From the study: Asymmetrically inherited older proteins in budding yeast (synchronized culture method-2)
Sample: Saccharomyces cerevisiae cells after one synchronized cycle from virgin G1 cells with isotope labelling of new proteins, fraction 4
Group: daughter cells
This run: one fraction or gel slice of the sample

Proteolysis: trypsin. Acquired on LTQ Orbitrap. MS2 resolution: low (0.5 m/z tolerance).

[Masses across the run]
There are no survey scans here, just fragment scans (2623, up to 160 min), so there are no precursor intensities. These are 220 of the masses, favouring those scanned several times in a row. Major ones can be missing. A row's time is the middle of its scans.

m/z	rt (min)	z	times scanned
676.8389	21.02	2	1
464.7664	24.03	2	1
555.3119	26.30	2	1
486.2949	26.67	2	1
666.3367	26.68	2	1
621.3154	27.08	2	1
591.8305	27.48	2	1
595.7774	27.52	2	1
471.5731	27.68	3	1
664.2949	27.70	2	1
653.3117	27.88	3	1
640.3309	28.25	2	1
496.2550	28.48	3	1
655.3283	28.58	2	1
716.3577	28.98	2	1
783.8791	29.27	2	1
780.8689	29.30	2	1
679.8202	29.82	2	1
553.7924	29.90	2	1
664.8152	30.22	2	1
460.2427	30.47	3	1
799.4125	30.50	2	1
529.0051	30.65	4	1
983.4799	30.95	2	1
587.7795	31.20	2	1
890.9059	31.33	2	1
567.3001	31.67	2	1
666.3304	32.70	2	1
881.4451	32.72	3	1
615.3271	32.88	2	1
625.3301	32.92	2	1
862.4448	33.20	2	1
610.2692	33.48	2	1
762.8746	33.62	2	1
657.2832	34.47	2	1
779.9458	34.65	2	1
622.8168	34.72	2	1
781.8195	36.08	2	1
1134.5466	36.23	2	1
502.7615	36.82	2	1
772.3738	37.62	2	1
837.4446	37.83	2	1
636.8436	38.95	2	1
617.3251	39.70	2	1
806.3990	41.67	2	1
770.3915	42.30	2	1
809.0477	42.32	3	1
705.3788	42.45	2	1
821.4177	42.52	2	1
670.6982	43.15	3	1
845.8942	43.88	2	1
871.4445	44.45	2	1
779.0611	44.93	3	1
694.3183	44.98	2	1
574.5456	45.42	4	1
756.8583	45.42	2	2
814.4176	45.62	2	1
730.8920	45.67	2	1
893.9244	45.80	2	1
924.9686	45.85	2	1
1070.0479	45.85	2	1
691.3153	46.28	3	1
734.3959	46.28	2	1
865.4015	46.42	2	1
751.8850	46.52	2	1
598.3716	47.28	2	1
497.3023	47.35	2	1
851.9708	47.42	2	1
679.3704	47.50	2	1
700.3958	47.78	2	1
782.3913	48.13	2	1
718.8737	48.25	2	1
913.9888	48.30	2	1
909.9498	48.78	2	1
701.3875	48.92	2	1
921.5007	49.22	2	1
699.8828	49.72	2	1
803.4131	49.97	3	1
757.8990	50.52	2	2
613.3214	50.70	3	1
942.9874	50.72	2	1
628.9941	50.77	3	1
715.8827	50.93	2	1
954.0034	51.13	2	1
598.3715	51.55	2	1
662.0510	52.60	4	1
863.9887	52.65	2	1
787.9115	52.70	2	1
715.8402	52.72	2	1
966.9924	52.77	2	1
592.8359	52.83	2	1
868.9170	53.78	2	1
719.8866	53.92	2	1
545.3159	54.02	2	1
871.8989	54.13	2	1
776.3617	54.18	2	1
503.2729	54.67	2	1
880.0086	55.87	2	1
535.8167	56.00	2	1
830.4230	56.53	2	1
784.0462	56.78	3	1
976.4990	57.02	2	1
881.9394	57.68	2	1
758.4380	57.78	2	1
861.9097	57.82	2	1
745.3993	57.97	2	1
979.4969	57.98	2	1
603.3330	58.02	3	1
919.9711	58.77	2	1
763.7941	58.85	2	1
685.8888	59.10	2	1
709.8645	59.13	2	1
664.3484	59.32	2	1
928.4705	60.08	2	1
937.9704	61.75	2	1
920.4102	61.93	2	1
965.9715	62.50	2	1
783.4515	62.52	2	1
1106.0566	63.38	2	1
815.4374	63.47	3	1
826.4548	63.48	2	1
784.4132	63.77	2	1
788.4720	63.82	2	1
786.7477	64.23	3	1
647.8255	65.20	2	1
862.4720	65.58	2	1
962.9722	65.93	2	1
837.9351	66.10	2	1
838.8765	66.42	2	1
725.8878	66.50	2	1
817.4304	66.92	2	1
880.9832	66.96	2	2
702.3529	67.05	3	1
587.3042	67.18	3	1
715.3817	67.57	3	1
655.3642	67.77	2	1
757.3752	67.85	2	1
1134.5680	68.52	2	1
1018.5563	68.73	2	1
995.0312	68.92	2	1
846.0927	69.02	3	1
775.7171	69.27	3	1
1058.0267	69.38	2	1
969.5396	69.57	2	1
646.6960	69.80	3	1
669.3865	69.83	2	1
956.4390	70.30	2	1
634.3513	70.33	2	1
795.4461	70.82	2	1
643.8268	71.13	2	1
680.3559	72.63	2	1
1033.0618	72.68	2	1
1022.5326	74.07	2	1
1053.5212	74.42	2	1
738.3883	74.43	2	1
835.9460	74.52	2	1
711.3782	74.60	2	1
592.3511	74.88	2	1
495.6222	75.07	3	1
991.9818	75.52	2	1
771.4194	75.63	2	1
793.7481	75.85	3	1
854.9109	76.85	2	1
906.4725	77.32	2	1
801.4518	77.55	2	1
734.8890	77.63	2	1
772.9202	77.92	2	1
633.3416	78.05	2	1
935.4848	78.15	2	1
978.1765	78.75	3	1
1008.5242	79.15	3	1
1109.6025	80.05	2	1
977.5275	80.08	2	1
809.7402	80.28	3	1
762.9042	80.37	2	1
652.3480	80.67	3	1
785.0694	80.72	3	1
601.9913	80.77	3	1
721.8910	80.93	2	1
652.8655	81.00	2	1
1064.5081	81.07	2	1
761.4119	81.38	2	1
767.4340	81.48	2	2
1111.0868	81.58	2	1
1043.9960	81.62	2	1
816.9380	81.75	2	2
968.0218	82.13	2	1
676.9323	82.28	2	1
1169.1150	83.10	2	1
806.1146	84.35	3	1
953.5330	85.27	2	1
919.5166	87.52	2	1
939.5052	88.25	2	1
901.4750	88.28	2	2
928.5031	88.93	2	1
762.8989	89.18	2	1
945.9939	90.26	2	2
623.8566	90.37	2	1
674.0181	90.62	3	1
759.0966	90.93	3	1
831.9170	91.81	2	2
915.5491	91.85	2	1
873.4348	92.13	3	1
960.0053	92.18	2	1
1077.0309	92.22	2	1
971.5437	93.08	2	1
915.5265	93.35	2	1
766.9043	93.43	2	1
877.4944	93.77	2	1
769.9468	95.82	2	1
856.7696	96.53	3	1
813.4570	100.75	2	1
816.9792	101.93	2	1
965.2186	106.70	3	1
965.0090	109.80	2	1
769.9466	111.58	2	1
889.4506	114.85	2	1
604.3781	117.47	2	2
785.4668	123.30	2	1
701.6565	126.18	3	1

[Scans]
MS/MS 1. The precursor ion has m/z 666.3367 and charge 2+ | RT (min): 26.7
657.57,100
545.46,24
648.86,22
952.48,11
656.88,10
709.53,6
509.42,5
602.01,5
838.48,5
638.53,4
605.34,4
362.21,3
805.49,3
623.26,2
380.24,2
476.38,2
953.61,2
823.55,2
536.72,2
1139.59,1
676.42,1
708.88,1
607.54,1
Putative peptide: EIHNEAESQLR[Label:13C(6)]
Match confidence: high, 99%
Protein: Fatty acid synthase subunit alpha (FAS2, P19097)
Identified fragments: 362.21 b3-H2O, 380.24 b3, 509.42 y4, 545.46 y9^2, 602.01 y10^2, 605.34 b5-H2O, 623.26 b5, 638.53 y5, 657.57 precursor-H2O^2, 676.42 b6-H2O, 709.53 y6, 805.49 b7-H2O, 838.48 y7, 952.48 y8, 953.61 y8 iso1

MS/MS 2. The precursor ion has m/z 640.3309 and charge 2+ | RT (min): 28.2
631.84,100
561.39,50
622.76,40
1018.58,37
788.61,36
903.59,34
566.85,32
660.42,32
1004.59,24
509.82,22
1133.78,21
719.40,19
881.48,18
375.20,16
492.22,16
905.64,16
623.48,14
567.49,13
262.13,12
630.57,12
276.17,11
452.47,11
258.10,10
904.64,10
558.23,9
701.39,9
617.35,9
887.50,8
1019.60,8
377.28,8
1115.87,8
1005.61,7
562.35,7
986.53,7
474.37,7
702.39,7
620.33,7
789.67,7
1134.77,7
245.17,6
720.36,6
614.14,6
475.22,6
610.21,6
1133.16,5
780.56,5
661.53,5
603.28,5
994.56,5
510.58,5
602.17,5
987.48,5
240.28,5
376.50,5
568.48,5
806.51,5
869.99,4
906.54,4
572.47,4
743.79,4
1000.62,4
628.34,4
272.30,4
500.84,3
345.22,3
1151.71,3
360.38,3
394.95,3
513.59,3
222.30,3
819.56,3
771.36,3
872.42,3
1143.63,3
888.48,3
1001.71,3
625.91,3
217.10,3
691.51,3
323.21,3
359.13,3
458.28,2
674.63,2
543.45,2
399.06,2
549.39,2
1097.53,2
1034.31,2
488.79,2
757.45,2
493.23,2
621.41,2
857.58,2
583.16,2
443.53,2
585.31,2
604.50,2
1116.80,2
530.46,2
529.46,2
Putative peptide: FNDDKVSVVEK
Match confidence: high, 99%
Protein: Ubiquitin carboxyl-terminal hydrolase 6 (UBP6, P43593)
Identified fragments: 245.17 b2-NH3, 262.13 b2, 276.17 y2, 359.13 b3-H2O, 375.20 y3, 377.28 b3, 452.47 y8^2, 474.37 y4, 492.22 b4, 493.23 b4 iso1, 509.82 y9^2, 543.45 y5-H2O, 561.39 y5, 562.35 y5 iso1, 566.85 y10^2, 603.28 b5-NH3, 620.33 b5, 621.41 b5 iso1, 660.42 y6, 661.53 y6 iso1, 701.39 b6-H2O, 719.40 b6, 720.36 b6 iso1, 788.61 y7, 789.67 y7 iso1, 806.51 b7, 887.50 b8-H2O, 903.59 y8, 904.64 y8 iso1, 905.64 b8, 906.54 b8 iso1, 986.53 b9-H2O, 1000.62 y9-H2O, 1001.71 y9-H2O iso1, 1004.59 b9, 1005.61 b9 iso1, 1018.58 y9, 1019.60 y9 iso1

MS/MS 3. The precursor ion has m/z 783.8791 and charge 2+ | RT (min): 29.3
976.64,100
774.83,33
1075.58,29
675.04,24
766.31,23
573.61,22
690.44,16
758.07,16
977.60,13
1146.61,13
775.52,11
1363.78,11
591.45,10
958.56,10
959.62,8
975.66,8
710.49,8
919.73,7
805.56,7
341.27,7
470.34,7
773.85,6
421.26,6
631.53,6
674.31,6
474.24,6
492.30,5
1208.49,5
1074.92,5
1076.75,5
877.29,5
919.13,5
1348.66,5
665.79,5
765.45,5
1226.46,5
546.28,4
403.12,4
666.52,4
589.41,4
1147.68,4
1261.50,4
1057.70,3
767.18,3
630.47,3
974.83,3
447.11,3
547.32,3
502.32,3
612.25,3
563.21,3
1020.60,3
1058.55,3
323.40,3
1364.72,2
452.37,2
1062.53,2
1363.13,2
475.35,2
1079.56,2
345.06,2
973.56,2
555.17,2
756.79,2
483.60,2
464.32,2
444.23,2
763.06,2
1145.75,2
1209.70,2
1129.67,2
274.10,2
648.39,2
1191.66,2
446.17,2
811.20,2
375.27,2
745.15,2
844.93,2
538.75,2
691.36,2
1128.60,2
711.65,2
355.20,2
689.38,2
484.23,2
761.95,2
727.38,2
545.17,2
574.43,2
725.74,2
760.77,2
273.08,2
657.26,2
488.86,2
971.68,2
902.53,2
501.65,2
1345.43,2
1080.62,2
Putative peptide: FASDAVGNDTLEHGK[Label:13C(6)]
Match confidence: high, 99%
Protein: NAD-specific glutamate dehydrogenase (GDH2, P33327)
Identified fragments: 421.26 b4, 464.32 a5, 474.24 b5-H2O, 475.35 b5-H2O iso1, 492.30 b5, 573.61 b6-H2O or y11^2, 589.41 y5, 591.45 b6, 630.47 b7-H2O, 648.39 b7, 675.04 y13^2, 690.44 y6, 691.36 y6 iso1, 774.83 precursor-H2O^2, 805.56 y7, 958.56 y9-H2O, 976.64 y9, 977.60 y9 iso1, 1057.70 y10-H2O, 1075.58 y10, 1076.75 y10 iso1, 1129.67 y11-NH3, 1146.61 y11, 1147.68 y11 iso1, 1348.66 y13

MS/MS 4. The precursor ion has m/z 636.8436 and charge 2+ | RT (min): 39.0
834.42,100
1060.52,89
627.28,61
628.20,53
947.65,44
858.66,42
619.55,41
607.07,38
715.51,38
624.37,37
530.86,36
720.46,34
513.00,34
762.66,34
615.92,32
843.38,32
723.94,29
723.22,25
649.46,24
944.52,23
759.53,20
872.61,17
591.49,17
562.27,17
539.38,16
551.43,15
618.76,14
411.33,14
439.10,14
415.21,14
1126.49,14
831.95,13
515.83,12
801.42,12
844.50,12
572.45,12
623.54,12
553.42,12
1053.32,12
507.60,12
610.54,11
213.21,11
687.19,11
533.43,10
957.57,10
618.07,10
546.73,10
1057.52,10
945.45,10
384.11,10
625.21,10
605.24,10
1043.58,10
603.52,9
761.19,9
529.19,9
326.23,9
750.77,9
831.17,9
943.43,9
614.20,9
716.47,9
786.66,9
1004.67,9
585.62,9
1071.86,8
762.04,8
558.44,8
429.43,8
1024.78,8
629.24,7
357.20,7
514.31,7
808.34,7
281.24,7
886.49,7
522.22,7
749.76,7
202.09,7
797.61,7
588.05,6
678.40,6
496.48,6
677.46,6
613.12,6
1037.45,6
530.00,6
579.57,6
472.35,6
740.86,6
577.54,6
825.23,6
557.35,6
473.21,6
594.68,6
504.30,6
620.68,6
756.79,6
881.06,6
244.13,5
Putative peptide: IVLLNASNEGDK
Match confidence: high, 99%
Protein: Nucleoporin NUP133 (NUP133, P36161)
Identified fragments: 213.21 b2, 244.13 y2-H2O, 326.23 b3, 411.33 a4, 530.86 y10^2, 553.42 b5, 562.27 y5, 624.37 b6, 625.21 b6 iso1, 649.46 y6, 720.46 y7, 797.61 a8, 834.42 y8, 947.65 y9, 1043.58 y10-NH3, 1060.52 y10, 1126.49 b11

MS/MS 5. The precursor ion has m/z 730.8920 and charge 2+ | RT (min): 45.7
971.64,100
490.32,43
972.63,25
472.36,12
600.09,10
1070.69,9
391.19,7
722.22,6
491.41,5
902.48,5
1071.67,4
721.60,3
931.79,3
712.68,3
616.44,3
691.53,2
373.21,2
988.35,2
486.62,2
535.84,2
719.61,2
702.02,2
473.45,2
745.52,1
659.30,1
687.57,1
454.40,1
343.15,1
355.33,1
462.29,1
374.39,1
Putative peptide: FDKVPEESIQLR
Match confidence: fairly high, 90%
Protein: Ribosomal RNA-processing protein 12 (RRP12, Q12754)
Identified fragments: 373.21 b3-H2O, 391.19 b3, 472.36 b4-H2O, 490.32 b4, 491.41 b4 iso1, 600.09 y10^2, 616.44 y5, 971.64 y8, 972.63 y8 iso1, 1070.69 y9, 1071.67 y9 iso1

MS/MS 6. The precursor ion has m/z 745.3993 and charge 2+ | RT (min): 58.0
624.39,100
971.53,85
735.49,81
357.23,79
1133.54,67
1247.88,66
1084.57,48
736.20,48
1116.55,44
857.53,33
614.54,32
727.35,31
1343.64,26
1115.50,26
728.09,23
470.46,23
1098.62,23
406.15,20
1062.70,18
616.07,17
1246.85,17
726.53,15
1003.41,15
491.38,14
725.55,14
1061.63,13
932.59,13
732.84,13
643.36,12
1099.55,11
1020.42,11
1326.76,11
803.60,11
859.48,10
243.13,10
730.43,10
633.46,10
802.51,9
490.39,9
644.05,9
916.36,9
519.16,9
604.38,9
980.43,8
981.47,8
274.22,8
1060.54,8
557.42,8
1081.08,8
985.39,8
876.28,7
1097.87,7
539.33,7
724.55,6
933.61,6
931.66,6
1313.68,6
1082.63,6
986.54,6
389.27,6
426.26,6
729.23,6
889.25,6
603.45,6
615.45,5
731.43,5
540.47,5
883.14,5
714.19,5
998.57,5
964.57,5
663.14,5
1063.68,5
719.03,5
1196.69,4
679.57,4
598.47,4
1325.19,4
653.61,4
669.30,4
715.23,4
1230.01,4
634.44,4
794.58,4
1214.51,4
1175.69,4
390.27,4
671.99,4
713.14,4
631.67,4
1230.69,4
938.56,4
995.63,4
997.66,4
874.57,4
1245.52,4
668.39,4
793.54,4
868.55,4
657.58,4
Putative peptide: IEYLNNEGSLPIK
Match confidence: high, 99%
Protein: Pentafunctional AROM polypeptide (ARO1, P08566)
Identified fragments: 243.13 b2, 357.23 y3, 406.15 b3, 470.46 y4, 491.38 a4, 519.16 b4, 539.33 y5-H2O, 557.42 y5, 614.54 y6, 624.39 y11^2, 633.46 b5, 634.44 b5 iso1, 730.43 b6-NH3, 731.43 b6-NH3 iso1, 736.20 precursor-H2O^2, 857.53 y8, 859.48 b7-NH3, 876.28 b7, 916.36 b8-NH3, 971.53 y9, 1003.41 b9-NH3, 1020.42 b9, 1084.57 y10, 1115.50 b10-H2O, 1116.55 b10-NH3, 1133.54 b10, 1247.88 y11, 1343.64 b12

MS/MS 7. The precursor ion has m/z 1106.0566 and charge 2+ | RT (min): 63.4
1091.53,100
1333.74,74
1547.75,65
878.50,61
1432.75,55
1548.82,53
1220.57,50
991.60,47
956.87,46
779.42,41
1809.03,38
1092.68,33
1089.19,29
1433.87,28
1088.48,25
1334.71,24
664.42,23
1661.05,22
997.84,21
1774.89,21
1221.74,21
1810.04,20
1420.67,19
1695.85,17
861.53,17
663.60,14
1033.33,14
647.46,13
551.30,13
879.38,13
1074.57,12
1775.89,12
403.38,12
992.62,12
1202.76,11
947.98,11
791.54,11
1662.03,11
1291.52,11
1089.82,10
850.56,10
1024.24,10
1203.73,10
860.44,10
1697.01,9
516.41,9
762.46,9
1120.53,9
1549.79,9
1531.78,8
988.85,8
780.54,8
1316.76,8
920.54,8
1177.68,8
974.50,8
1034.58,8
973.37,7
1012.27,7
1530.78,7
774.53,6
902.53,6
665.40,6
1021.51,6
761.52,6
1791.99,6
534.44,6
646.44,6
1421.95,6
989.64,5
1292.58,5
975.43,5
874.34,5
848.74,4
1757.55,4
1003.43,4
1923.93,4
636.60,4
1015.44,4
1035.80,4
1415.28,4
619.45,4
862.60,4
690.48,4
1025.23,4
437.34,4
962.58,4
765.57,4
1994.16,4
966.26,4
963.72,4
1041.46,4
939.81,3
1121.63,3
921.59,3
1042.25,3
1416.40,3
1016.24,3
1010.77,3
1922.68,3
Putative peptide: LGEHNIDVLEGNEQFINAAK
Match confidence: high, 99%
Protein: Trypsin (P00761, Sus scrofa), a common contaminant
Identified fragments: 403.38 y4, 437.34 b4, 516.41 y5, 551.30 b5, 647.46 b6-NH3, 663.60 y6, 664.42 b6, 665.40 b6 iso1, 761.52 b7-H2O, 762.46 b7-NH3, 779.42 b7, 780.54 b7 iso1, 791.54 y7, 850.56 a8, 860.44 b8-H2O, 861.53 b8-NH3, 862.60 b8-NH3 iso1, 878.50 b8, 879.38 b8 iso1, 902.53 y8-H2O, 920.54 y8, 921.59 y8 iso1, 956.87 y17^2, 974.50 b9-NH3, 975.43 b9-NH3 iso1, 991.60 b9, 992.62 b9 iso1, 1033.33 b19^2, 1034.58 y9, 1074.57 y10-NH3, 1091.53 y10, 1092.68 y10 iso1, 1120.53 b10, 1121.63 b10 iso1, 1177.68 b11, 1220.57 y11, 1221.74 y11 iso1, 1316.76 y12-NH3, 1333.74 y12, 1334.71 y12 iso1, 1420.67 b13, 1432.75 y13, 1433.87 y13 iso1, 1531.78 b14-NH3, 1547.75 y14, 1661.05 y15, 1662.03 y15 iso1, 1695.85 b15, 1697.01 b15 iso1, 1774.89 y16, 1775.89 y16 iso1, 1791.99 b16-NH3, 1809.03 b16, 1810.04 b16 iso1, 1994.16 b18

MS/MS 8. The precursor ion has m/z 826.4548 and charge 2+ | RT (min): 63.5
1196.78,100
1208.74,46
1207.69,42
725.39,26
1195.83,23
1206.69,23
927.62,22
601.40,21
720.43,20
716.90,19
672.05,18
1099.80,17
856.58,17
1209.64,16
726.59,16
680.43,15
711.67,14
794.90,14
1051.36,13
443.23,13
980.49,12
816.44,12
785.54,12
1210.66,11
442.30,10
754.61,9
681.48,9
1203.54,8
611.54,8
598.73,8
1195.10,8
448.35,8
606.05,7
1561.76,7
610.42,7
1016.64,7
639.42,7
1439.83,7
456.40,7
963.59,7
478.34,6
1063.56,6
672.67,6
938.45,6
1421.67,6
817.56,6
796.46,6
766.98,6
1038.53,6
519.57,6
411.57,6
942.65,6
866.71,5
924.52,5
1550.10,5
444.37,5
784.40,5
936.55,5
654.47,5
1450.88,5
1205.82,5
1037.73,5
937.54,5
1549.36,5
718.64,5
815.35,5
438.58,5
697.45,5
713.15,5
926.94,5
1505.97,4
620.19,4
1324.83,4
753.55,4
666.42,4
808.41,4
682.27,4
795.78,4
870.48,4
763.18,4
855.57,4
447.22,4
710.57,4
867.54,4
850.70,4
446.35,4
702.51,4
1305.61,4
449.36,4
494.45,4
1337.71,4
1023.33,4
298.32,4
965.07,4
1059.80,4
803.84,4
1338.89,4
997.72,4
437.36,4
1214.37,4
Putative peptide: IVNEPTAAAIAYGLDK[Label:13C(6)]
Match confidence: high, 99%
Protein: Endoplasmic reticulum chaperone BiP (KAR2, P16474)
Identified fragments: 456.40 b4, 601.40 y5, 697.45 a7, 711.67 y14-H2O^2, 720.43 y14^2, 725.39 b7, 785.54 y7, 796.46 b8, 856.58 y8, 927.62 y9, 963.59 b10-NH3, 980.49 b10, 1099.80 y11, 1196.78 y12, 1439.83 y14

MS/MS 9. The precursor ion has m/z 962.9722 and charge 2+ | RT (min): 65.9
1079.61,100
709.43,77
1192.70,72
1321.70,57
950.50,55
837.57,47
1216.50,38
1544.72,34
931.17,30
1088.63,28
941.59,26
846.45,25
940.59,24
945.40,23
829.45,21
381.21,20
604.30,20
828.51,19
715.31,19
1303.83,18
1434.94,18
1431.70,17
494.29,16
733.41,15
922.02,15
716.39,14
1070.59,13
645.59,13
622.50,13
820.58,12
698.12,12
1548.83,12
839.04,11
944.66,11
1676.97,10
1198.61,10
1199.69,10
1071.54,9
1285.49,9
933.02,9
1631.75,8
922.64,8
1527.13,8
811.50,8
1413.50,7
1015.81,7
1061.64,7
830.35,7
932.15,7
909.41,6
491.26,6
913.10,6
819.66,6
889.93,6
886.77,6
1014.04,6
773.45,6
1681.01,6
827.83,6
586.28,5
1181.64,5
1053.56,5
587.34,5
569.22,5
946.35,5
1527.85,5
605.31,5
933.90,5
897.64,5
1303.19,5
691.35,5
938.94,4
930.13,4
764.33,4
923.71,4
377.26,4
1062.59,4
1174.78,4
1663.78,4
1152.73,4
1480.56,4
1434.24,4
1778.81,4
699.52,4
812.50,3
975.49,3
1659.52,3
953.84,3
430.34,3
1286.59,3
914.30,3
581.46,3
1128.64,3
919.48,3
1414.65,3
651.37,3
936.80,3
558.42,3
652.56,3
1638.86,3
Putative peptide: TM[Oxidation]QNLEIELQSQLSM[Oxidation]K
Match confidence: high, 99%
Protein: Keratin, type I cytoskeletal 14 (KRT14, P02533, Homo sapiens) (or a close relative), a common contaminant
Identified fragments: 377.26 b3, 381.21 y3, 491.26 b4, 494.29 y4, 586.28 b5-H2O, 604.30 b5, 622.50 y5, 691.35 y6-H2O, 709.43 y6, 715.31 b6-H2O, 733.41 b6, 828.51 b7-H2O, 829.45 b7-NH3, 830.35 b7-NH3 iso1, 837.57 y7, 839.04 y14^2, 846.45 b7, 950.50 y8, 975.49 b8, 1061.64 y9-H2O, 1070.59 b9-H2O, 1079.61 y9, 1088.63 b9, 1192.70 y10, 1198.61 b10-H2O, 1216.50 b10, 1321.70 y11, 1431.70 b12, 1434.94 y12, 1527.85 b13-NH3, 1544.72 b13, 1548.83 y13, 1631.75 b14, 1676.97 y14, 1778.81 b15

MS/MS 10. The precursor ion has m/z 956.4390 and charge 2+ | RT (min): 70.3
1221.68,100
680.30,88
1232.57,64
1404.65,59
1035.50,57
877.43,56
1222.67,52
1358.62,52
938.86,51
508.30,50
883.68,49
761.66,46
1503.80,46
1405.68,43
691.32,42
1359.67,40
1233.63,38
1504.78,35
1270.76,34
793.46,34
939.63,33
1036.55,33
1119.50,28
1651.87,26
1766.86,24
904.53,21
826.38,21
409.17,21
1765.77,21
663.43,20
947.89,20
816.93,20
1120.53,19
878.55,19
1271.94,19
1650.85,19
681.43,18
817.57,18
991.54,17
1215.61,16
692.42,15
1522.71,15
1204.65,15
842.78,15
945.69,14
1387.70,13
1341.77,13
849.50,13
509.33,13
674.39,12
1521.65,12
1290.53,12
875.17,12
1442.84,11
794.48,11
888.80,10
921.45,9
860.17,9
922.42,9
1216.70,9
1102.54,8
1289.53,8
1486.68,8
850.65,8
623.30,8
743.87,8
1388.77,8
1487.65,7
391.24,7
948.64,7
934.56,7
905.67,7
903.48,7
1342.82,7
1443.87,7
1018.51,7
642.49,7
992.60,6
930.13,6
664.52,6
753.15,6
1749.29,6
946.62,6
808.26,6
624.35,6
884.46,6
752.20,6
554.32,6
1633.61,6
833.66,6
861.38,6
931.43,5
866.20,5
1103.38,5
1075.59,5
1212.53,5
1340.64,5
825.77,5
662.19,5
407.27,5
Putative peptide: FNEYHWNQIGDVFDK
Match confidence: high, 99%
Protein: ADP-ribosylation factor guanine nucleotide-exchange factor SEC7 (SEC7, P11075)
Identified fragments: 409.17 y3, 508.30 y4, 509.33 y4 iso1, 554.32 b4, 623.30 y5, 663.43 y6-NH3 or a5, 674.39 b5-NH3, 680.30 y6, 681.43 y6 iso1, 691.32 b5, 692.42 b5 iso1, 761.66 y12^2, 793.46 y7, 794.48 y7 iso1, 816.93 y13-H2O^2 or b13-H2O^2, 849.50 a6, 877.43 b6, 878.55 b6 iso1, 903.48 y8-H2O, 904.53 y8-NH3, 905.67 y8-NH3 iso1, 921.45 y8, 991.54 b7, 992.60 b7 iso1, 1018.51 y9-NH3, 1035.50 y9, 1036.55 y9 iso1, 1102.54 b8-NH3, 1103.38 b8-NH3 iso1, 1119.50 b8, 1120.53 b8 iso1, 1204.65 y10-NH3 or a9, 1215.61 b9-NH3, 1216.70 b9-NH3 iso1, 1221.68 y10, 1222.67 y10 iso1, 1232.57 b9, 1233.63 b9 iso1, 1289.53 b10, 1340.64 y11-H2O, 1358.62 y11, 1359.67 y11 iso1, 1387.70 b11-NH3, 1388.77 b11-NH3 iso1, 1404.65 b11, 1405.68 b11 iso1, 1486.68 b12-NH3, 1487.65 b12-NH3 iso1, 1503.80 b12, 1504.78 b12 iso1, 1521.65 y12, 1650.85 y13 or b13, 1765.77 b14, 1766.86 b14 iso1

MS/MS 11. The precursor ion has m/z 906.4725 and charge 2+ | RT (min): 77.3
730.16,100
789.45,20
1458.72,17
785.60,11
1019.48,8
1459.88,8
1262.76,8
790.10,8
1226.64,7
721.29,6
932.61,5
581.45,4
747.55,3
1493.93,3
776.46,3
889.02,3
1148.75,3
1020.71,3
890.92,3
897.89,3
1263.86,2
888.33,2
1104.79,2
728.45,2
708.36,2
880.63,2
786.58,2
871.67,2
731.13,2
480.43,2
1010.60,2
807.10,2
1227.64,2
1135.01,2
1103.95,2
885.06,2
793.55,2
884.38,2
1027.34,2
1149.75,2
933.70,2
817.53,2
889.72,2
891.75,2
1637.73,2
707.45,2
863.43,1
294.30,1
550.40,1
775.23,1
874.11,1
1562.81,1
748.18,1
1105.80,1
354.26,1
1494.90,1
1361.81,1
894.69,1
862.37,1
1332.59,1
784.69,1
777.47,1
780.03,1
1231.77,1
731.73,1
Putative peptide: RMFDLEIDLQKEFK
Match confidence: fairly high, 90%
Protein: Uncharacterized protein JIP4 (JIP4, Q03361)
Identified fragments: 1262.76 y10, 1263.86 y10 iso1

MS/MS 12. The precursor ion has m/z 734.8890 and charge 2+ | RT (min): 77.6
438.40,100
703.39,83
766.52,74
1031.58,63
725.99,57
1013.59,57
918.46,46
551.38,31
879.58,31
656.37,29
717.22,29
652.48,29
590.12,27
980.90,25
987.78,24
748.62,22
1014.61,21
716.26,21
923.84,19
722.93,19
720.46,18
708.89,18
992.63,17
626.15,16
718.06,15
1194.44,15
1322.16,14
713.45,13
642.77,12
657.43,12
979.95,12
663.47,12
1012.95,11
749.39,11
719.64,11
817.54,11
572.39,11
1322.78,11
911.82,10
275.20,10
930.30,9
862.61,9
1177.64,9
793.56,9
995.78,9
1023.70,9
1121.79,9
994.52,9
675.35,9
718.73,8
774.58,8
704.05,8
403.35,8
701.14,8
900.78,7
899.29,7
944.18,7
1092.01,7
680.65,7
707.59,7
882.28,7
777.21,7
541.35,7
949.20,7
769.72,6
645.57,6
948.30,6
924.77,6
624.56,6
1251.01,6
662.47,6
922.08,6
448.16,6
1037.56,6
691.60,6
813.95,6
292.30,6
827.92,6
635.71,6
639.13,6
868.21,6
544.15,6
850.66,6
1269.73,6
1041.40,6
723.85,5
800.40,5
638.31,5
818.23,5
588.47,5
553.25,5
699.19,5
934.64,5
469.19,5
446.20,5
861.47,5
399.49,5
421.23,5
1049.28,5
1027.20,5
Putative peptide: AFEELINTIYQK
Match confidence: high, 99%
Protein: GTP-binding protein YPT31/YPT8 (YPT31, P38555)
Identified fragments: 275.20 y2, 421.23 y3-NH3, 438.40 y3, 551.38 y4, 572.39 b5-H2O, 626.15 y10^2, 652.48 y5, 703.39 b6, 725.99 precursor-H2O^2, 766.52 y6, 800.40 b7-NH3, 817.54 b7, 861.47 y7-H2O, 879.58 y7, 918.46 b8, 992.63 y8, 1013.59 b9-H2O, 1031.58 b9, 1121.79 y9, 1177.64 b10-NH3, 1322.78 b11

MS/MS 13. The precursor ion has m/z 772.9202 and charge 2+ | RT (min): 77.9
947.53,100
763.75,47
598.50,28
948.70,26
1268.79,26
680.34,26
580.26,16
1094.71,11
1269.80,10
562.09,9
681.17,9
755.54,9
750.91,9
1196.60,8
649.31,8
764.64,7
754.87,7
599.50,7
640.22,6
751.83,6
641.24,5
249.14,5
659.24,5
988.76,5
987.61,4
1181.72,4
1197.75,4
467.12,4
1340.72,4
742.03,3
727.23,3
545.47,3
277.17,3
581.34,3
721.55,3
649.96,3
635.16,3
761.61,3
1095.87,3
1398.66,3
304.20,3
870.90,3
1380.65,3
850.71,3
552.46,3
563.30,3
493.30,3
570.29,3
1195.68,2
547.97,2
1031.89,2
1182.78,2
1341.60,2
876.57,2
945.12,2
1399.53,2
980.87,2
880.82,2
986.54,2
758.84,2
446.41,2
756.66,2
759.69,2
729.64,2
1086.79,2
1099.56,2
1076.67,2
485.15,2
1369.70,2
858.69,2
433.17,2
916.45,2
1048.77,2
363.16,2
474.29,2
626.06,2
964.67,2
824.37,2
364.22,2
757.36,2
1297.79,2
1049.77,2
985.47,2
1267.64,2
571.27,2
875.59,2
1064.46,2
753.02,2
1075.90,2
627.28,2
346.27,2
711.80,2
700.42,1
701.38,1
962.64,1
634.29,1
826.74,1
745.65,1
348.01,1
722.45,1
Putative peptide: YISSFPEGLVEAVK[Label:13C(6)]
Match confidence: medium, 80%
Protein: DNA mismatch repair protein MSH6 (MSH6, Q03834), if the peptide is right
Identified fragments: 249.14 a2, 277.17 b2, 547.97 y10^2, 570.29 a5, 580.26 b5-H2O, 581.34 b5-H2O iso1, 598.50 b5, 599.50 b5 iso1, 721.55 y7, 722.45 y7 iso1, 763.75 precursor-H2O^2, 850.71 y8, 947.53 y9, 948.70 y9 iso1, 1094.71 y10, 1095.87 y10 iso1, 1181.72 y11, 1182.78 y11 iso1, 1268.79 y12, 1269.80 y12 iso1

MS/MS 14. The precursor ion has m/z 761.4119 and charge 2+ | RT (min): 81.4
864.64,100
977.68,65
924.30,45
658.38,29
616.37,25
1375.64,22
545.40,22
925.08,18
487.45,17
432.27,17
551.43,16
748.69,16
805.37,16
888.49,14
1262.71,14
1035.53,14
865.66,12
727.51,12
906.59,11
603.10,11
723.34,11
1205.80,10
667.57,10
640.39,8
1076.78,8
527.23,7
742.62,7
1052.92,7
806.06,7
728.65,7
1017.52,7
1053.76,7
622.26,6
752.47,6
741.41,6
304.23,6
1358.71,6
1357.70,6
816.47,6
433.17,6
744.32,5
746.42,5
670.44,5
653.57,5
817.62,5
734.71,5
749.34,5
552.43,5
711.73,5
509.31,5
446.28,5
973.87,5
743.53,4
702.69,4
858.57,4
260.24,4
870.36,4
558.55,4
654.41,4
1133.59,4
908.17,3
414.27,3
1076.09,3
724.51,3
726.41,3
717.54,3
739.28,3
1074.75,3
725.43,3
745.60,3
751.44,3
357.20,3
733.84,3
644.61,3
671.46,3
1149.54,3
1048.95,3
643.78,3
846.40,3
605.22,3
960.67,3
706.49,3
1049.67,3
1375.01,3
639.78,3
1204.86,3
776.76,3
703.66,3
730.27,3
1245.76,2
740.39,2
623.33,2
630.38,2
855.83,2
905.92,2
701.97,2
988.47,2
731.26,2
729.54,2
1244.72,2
Putative peptide: STQEVITFENLLK
Match confidence: high, 99%
Protein: D-arabinono-1,4-lactone oxidase (ALO1, P54783)
Identified fragments: 260.24 y2, 446.28 b4, 487.45 y4, 545.40 b5, 616.37 y5, 640.39 b6-H2O, 658.38 b6, 667.57 y11^2, 741.41 b7-H2O, 745.60 y6-H2O, 864.64 y7, 865.66 y7 iso1, 888.49 b8-H2O, 906.59 b8, 960.67 y8-NH3, 977.68 y8, 1017.52 b9-H2O, 1035.53 b9, 1076.78 y9, 1205.80 y10, 1244.72 b11-H2O, 1245.76 b11-NH3, 1262.71 b11, 1358.71 b12-NH3

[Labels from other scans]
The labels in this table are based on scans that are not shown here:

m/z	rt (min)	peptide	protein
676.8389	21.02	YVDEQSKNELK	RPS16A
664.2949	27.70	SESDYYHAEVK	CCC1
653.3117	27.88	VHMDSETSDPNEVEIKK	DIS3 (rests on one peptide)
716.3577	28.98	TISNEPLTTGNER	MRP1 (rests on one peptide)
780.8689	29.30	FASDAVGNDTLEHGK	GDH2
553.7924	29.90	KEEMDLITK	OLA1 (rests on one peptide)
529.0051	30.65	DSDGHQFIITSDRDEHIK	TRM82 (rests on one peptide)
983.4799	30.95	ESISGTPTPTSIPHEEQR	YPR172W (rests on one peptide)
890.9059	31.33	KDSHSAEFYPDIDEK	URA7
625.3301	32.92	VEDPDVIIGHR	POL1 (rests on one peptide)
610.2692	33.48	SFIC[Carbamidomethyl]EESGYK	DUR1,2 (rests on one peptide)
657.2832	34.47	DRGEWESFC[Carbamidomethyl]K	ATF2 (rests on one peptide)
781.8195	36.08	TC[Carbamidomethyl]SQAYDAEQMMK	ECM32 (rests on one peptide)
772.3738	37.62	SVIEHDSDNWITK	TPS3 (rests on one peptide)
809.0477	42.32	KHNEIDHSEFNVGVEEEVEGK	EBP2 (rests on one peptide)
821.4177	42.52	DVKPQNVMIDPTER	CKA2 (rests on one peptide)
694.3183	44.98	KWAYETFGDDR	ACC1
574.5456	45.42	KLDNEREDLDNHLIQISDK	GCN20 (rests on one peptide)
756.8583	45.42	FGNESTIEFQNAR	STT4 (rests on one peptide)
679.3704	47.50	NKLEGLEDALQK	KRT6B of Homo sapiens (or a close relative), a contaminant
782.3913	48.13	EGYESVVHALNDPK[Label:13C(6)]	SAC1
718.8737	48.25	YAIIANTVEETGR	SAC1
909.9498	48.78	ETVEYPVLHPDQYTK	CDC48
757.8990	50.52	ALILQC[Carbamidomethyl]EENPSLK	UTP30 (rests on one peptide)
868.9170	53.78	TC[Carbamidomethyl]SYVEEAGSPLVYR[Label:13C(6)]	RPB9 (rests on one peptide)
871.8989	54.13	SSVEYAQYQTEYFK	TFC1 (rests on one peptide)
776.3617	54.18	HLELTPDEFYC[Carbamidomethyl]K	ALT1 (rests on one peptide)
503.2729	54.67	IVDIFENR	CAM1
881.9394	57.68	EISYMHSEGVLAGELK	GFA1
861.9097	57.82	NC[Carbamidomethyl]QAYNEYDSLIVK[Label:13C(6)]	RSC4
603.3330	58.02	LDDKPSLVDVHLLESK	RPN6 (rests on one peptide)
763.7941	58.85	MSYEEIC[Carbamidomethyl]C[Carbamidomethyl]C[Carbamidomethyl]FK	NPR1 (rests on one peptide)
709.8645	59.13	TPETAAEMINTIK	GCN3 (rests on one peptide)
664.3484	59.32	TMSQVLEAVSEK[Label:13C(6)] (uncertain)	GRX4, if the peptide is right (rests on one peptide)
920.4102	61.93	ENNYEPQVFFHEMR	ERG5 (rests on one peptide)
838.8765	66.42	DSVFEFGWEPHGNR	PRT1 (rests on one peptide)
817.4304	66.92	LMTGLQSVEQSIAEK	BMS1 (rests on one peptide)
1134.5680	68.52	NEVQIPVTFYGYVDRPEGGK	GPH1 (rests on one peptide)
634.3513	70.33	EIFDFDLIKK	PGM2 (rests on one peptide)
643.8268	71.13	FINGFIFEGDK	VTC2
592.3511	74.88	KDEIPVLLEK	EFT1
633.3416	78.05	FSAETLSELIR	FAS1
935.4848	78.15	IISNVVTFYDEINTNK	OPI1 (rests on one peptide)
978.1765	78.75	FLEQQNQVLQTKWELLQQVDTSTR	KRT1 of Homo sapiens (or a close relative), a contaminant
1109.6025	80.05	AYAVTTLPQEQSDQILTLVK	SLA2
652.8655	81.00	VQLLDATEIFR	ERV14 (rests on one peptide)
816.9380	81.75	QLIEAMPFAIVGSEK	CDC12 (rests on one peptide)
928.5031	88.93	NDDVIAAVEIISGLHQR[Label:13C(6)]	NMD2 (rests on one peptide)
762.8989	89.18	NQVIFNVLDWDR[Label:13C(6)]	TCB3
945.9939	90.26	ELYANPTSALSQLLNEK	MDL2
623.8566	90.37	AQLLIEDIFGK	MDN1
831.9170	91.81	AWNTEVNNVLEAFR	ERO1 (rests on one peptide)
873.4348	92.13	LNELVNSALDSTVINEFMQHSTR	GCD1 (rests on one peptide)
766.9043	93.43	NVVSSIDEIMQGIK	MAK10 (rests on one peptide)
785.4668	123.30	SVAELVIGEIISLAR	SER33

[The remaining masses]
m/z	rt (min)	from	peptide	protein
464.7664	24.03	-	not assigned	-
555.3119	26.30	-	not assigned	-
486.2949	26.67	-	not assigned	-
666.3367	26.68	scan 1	EIHNEAESQLR[Label:13C(6)]	FAS2
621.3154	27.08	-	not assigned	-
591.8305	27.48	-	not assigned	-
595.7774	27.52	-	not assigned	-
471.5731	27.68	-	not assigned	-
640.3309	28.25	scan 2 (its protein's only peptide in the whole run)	FNDDKVSVVEK	UBP6 (rests on one peptide)
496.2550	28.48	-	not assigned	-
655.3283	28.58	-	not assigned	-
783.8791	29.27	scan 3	FASDAVGNDTLEHGK[Label:13C(6)]	GDH2
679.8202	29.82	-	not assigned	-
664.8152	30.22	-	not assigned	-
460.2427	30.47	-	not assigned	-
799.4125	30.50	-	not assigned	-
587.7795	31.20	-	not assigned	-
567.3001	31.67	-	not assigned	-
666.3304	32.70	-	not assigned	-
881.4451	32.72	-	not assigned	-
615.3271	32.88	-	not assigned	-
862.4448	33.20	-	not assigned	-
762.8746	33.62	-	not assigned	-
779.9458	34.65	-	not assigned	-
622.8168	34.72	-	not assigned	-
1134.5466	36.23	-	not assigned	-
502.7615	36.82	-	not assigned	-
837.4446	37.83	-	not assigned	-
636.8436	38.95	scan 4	IVLLNASNEGDK	NUP133
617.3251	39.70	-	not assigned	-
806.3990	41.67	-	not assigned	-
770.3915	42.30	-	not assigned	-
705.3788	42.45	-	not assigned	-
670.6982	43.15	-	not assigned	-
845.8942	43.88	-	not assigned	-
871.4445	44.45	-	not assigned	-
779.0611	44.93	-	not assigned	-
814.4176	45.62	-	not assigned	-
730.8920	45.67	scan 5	FDKVPEESIQLR	RRP12
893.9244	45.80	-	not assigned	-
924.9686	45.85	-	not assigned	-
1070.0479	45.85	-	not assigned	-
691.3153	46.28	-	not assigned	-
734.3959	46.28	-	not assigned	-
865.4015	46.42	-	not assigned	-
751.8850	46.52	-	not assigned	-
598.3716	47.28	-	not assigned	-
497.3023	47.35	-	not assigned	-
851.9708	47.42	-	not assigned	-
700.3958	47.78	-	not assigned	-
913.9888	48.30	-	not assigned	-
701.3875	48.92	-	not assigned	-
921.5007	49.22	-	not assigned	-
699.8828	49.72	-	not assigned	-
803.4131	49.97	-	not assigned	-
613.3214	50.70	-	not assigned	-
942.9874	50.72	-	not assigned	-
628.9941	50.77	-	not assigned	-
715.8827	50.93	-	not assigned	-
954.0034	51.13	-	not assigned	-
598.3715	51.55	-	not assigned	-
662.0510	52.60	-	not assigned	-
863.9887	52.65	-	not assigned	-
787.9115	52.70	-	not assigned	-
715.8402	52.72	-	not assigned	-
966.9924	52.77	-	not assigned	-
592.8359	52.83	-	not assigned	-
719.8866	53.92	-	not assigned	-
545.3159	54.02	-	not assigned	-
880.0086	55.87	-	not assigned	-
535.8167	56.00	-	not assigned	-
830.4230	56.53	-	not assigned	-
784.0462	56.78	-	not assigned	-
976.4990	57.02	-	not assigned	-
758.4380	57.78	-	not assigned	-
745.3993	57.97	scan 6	IEYLNNEGSLPIK	ARO1
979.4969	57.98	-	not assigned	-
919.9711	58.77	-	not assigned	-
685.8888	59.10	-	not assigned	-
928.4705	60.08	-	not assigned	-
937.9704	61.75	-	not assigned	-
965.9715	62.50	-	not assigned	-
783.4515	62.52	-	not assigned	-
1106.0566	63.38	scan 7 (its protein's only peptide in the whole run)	LGEHNIDVLEGNEQFINAAK	Trypsin (P00761) of Sus scrofa, a contaminant (rests on one peptide)
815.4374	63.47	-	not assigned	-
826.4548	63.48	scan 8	IVNEPTAAAIAYGLDK[Label:13C(6)]	KAR2
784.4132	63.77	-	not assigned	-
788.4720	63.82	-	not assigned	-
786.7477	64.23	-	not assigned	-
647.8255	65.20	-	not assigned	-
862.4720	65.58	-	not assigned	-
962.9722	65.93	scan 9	TM[Oxidation]QNLEIELQSQLSM[Oxidation]K	KRT14 of Homo sapiens (or a close relative), a contaminant
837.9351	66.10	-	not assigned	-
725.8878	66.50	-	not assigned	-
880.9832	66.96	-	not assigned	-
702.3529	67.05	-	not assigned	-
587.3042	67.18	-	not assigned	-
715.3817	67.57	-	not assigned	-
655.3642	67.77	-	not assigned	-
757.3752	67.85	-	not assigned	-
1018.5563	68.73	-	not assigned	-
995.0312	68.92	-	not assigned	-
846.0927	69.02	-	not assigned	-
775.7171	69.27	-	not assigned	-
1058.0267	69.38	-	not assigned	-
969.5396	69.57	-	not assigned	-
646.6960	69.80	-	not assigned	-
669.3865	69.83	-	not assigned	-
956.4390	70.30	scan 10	FNEYHWNQIGDVFDK	SEC7
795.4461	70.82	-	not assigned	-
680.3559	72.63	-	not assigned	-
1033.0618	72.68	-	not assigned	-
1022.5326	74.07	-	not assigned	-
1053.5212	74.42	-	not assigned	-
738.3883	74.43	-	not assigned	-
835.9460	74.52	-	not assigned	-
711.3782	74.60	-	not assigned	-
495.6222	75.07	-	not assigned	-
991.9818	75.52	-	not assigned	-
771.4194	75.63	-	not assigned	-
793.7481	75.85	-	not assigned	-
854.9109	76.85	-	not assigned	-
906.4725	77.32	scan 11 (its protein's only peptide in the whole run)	RMFDLEIDLQKEFK	JIP4 (rests on one peptide)
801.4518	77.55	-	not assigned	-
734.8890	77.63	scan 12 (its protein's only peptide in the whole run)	AFEELINTIYQK	YPT31 (rests on one peptide)
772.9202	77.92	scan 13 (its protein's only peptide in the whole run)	YISSFPEGLVEAVK[Label:13C(6)] (uncertain)	MSH6, if the peptide is right (rests on one peptide)
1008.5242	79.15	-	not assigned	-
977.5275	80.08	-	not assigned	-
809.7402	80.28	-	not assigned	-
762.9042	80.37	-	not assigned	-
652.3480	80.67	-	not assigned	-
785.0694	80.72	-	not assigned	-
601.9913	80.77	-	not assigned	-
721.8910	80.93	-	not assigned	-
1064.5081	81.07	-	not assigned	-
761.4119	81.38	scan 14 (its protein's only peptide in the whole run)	STQEVITFENLLK	ALO1 (rests on one peptide)
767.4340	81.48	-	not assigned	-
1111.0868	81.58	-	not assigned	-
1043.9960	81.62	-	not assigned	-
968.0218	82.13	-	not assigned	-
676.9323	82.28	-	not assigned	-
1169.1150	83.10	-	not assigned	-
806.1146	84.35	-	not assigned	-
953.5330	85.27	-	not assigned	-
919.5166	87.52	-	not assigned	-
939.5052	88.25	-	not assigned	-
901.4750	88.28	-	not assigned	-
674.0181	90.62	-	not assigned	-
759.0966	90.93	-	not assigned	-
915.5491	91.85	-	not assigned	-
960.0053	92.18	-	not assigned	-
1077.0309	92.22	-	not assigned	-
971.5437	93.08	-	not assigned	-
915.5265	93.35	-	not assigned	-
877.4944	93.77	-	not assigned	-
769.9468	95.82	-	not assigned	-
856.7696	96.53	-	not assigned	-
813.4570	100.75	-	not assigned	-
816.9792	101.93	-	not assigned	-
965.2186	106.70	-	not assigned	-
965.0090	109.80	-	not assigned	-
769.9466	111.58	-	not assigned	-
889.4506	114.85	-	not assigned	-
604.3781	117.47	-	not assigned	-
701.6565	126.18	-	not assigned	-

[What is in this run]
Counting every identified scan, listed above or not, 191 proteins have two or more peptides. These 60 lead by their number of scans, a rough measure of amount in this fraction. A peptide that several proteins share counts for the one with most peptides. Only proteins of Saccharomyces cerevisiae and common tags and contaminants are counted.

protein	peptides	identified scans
Glyceraldehyde-3-phosphate dehydrogenase 3 (TDH3, P00359)	3	47
Pyruvate decarboxylase isozyme 1 (PDC1, P06169)	4	45
Elongation factor 3A (YEF3, P16521)	6	33
Heat shock protein SSA1 (SSA1, P10591)	8	29
ATP-dependent RNA helicase eIF4A (TIF1, P10081)	3	19
Small ribosomal subunit protein uS9A (RPS16A, P0CX51)	3	15
Fatty acid synthase subunit alpha (FAS2, P19097)	9	12
Transketolase 1 (TKL1, P23254)	2	12
Nascent polypeptide-associated complex subunit alpha (EGD2, P38879)	2	11
Valine--tRNA ligase, mitochondrial (VAS1, P07806)	8	10
Ribosome-associated molecular chaperone SSB2 (SSB2, P40150)	6	10
Multifunctional protein URA2 (URA2, P07259)	6	10
Alanine--tRNA ligase, mitochondrial (ALA1, P40825)	6	8
Citrate synthase, mitochondrial (CIT1, P00890)	3	8
EH domain-containing and endocytosis protein 1 (EDE1, P34216)	7	7
Acetyl-CoA carboxylase (ACC1, Q00955)	6	7
Midasin (MDN1, Q12019)	5	7
Elongation factor 2 (EFT1, P32324)	4	7
Ketol-acid reductoisomerase, mitochondrial (ILV5, P06168)	2	7
V-type proton ATPase subunit B (VMA2, P16140)	5	6
4-aminobutyrate aminotransferase (UGA1, P17649)	5	6
Heat shock protein 26 (HSP26, P15992)	4	6
Vacuolar transporter chaperone complex subunit 2 (VTC2, P43585)	4	6
Keratin, type I cytoskeletal 14 (KRT14, P02533, Homo sapiens), a common contaminant	4	6
Actin (ACT1, P60010)	3	6
Glucose-6-phosphate isomerase (PGI1, P12709)	3	6
6-phosphogluconate dehydrogenase, decarboxylating 1 (GND1, P38720)	5	5
Pentafunctional AROM polypeptide (ARO1, P08566)	5	5
Long-chain-fatty-acid--CoA ligase 1 (FAA1, P30624)	5	5
Cell division control protein 48 (CDC48, P25694)	5	5
DNA-directed RNA polymerase I subunit RPA190 (RPA190, P10964)	4	5
Vesicular-fusion protein SEC18 (SEC18, P18759)	4	5
Tricalbin-3 (TCB3, Q03640)	4	5
Keratin, type I cytoskeletal 10 (KRT10, P13645, Homo sapiens), a common contaminant	4	5
Triosephosphate isomerase (TPI1, P00942)	3	5
Small ribosomal subunit protein uS13A (RPS18A, P0CX55)	3	5
Phenylalanine--tRNA ligase beta subunit (FRS1, P15624)	3	5
Heat shock protein SSA2 (SSA2, P10592)	2	5
UV excision repair protein RAD23 (RAD23, P32628)	4	4
Heat shock protein 78, mitochondrial (HSP78, P33416)	4	4
Protein SCP160 (SCP160, P06105)	4	4
Keratin, type II cytoskeletal 1 (KRT1, P04264, Homo sapiens), a common contaminant	4	4
Nuclear localization sequence-binding protein (NSR1, P27476)	3	4
T-complex protein 1 subunit zeta (CCT6, P39079)	3	4
CTP synthase 1 (URA7, P28274)	3	4
Increased sodium tolerance protein 2 (IST2, P38250)	3	4
L-2-aminoadipate reductase (LYS2, P07702)	3	4
Homocitrate synthase, cytosolic isozyme (LYS20, P48570)	3	4
Heat shock protein homolog SSE1 (SSE1, P32589)	3	4
Importin subunit beta-3 (PSE1, P32337)	3	4
Saccharopine dehydrogenase [NADP(+), L-glutamate-forming] (LYS9, P38999)	3	4
Carbamoyl phosphate synthase arginine-specific large chain (CPA2, P03965)	3	4
Hsp90 co-chaperone Cdc37 (CDC37, P06101)	3	4
Isoleucine--tRNA ligase, cytoplasmic (ILS1, P09436)	3	4
NAD-specific glutamate dehydrogenase (GDH2, P33327)	3	4
Keratin, type II cytoskeletal 6B (KRT6B, P04259, Homo sapiens), a common contaminant	3	4
Importin subunit beta-4 (KAP123, P40069)	2	4
ATP synthase subunit beta, mitochondrial (ATP2, P00830)	2	4
ADP-ribosylation factor GTPase-activating protein GCS1 (GCS1, P35197)	3	3
Phosphatidylinositol-3-phosphatase SAC1 (SAC1, P32368)	3	3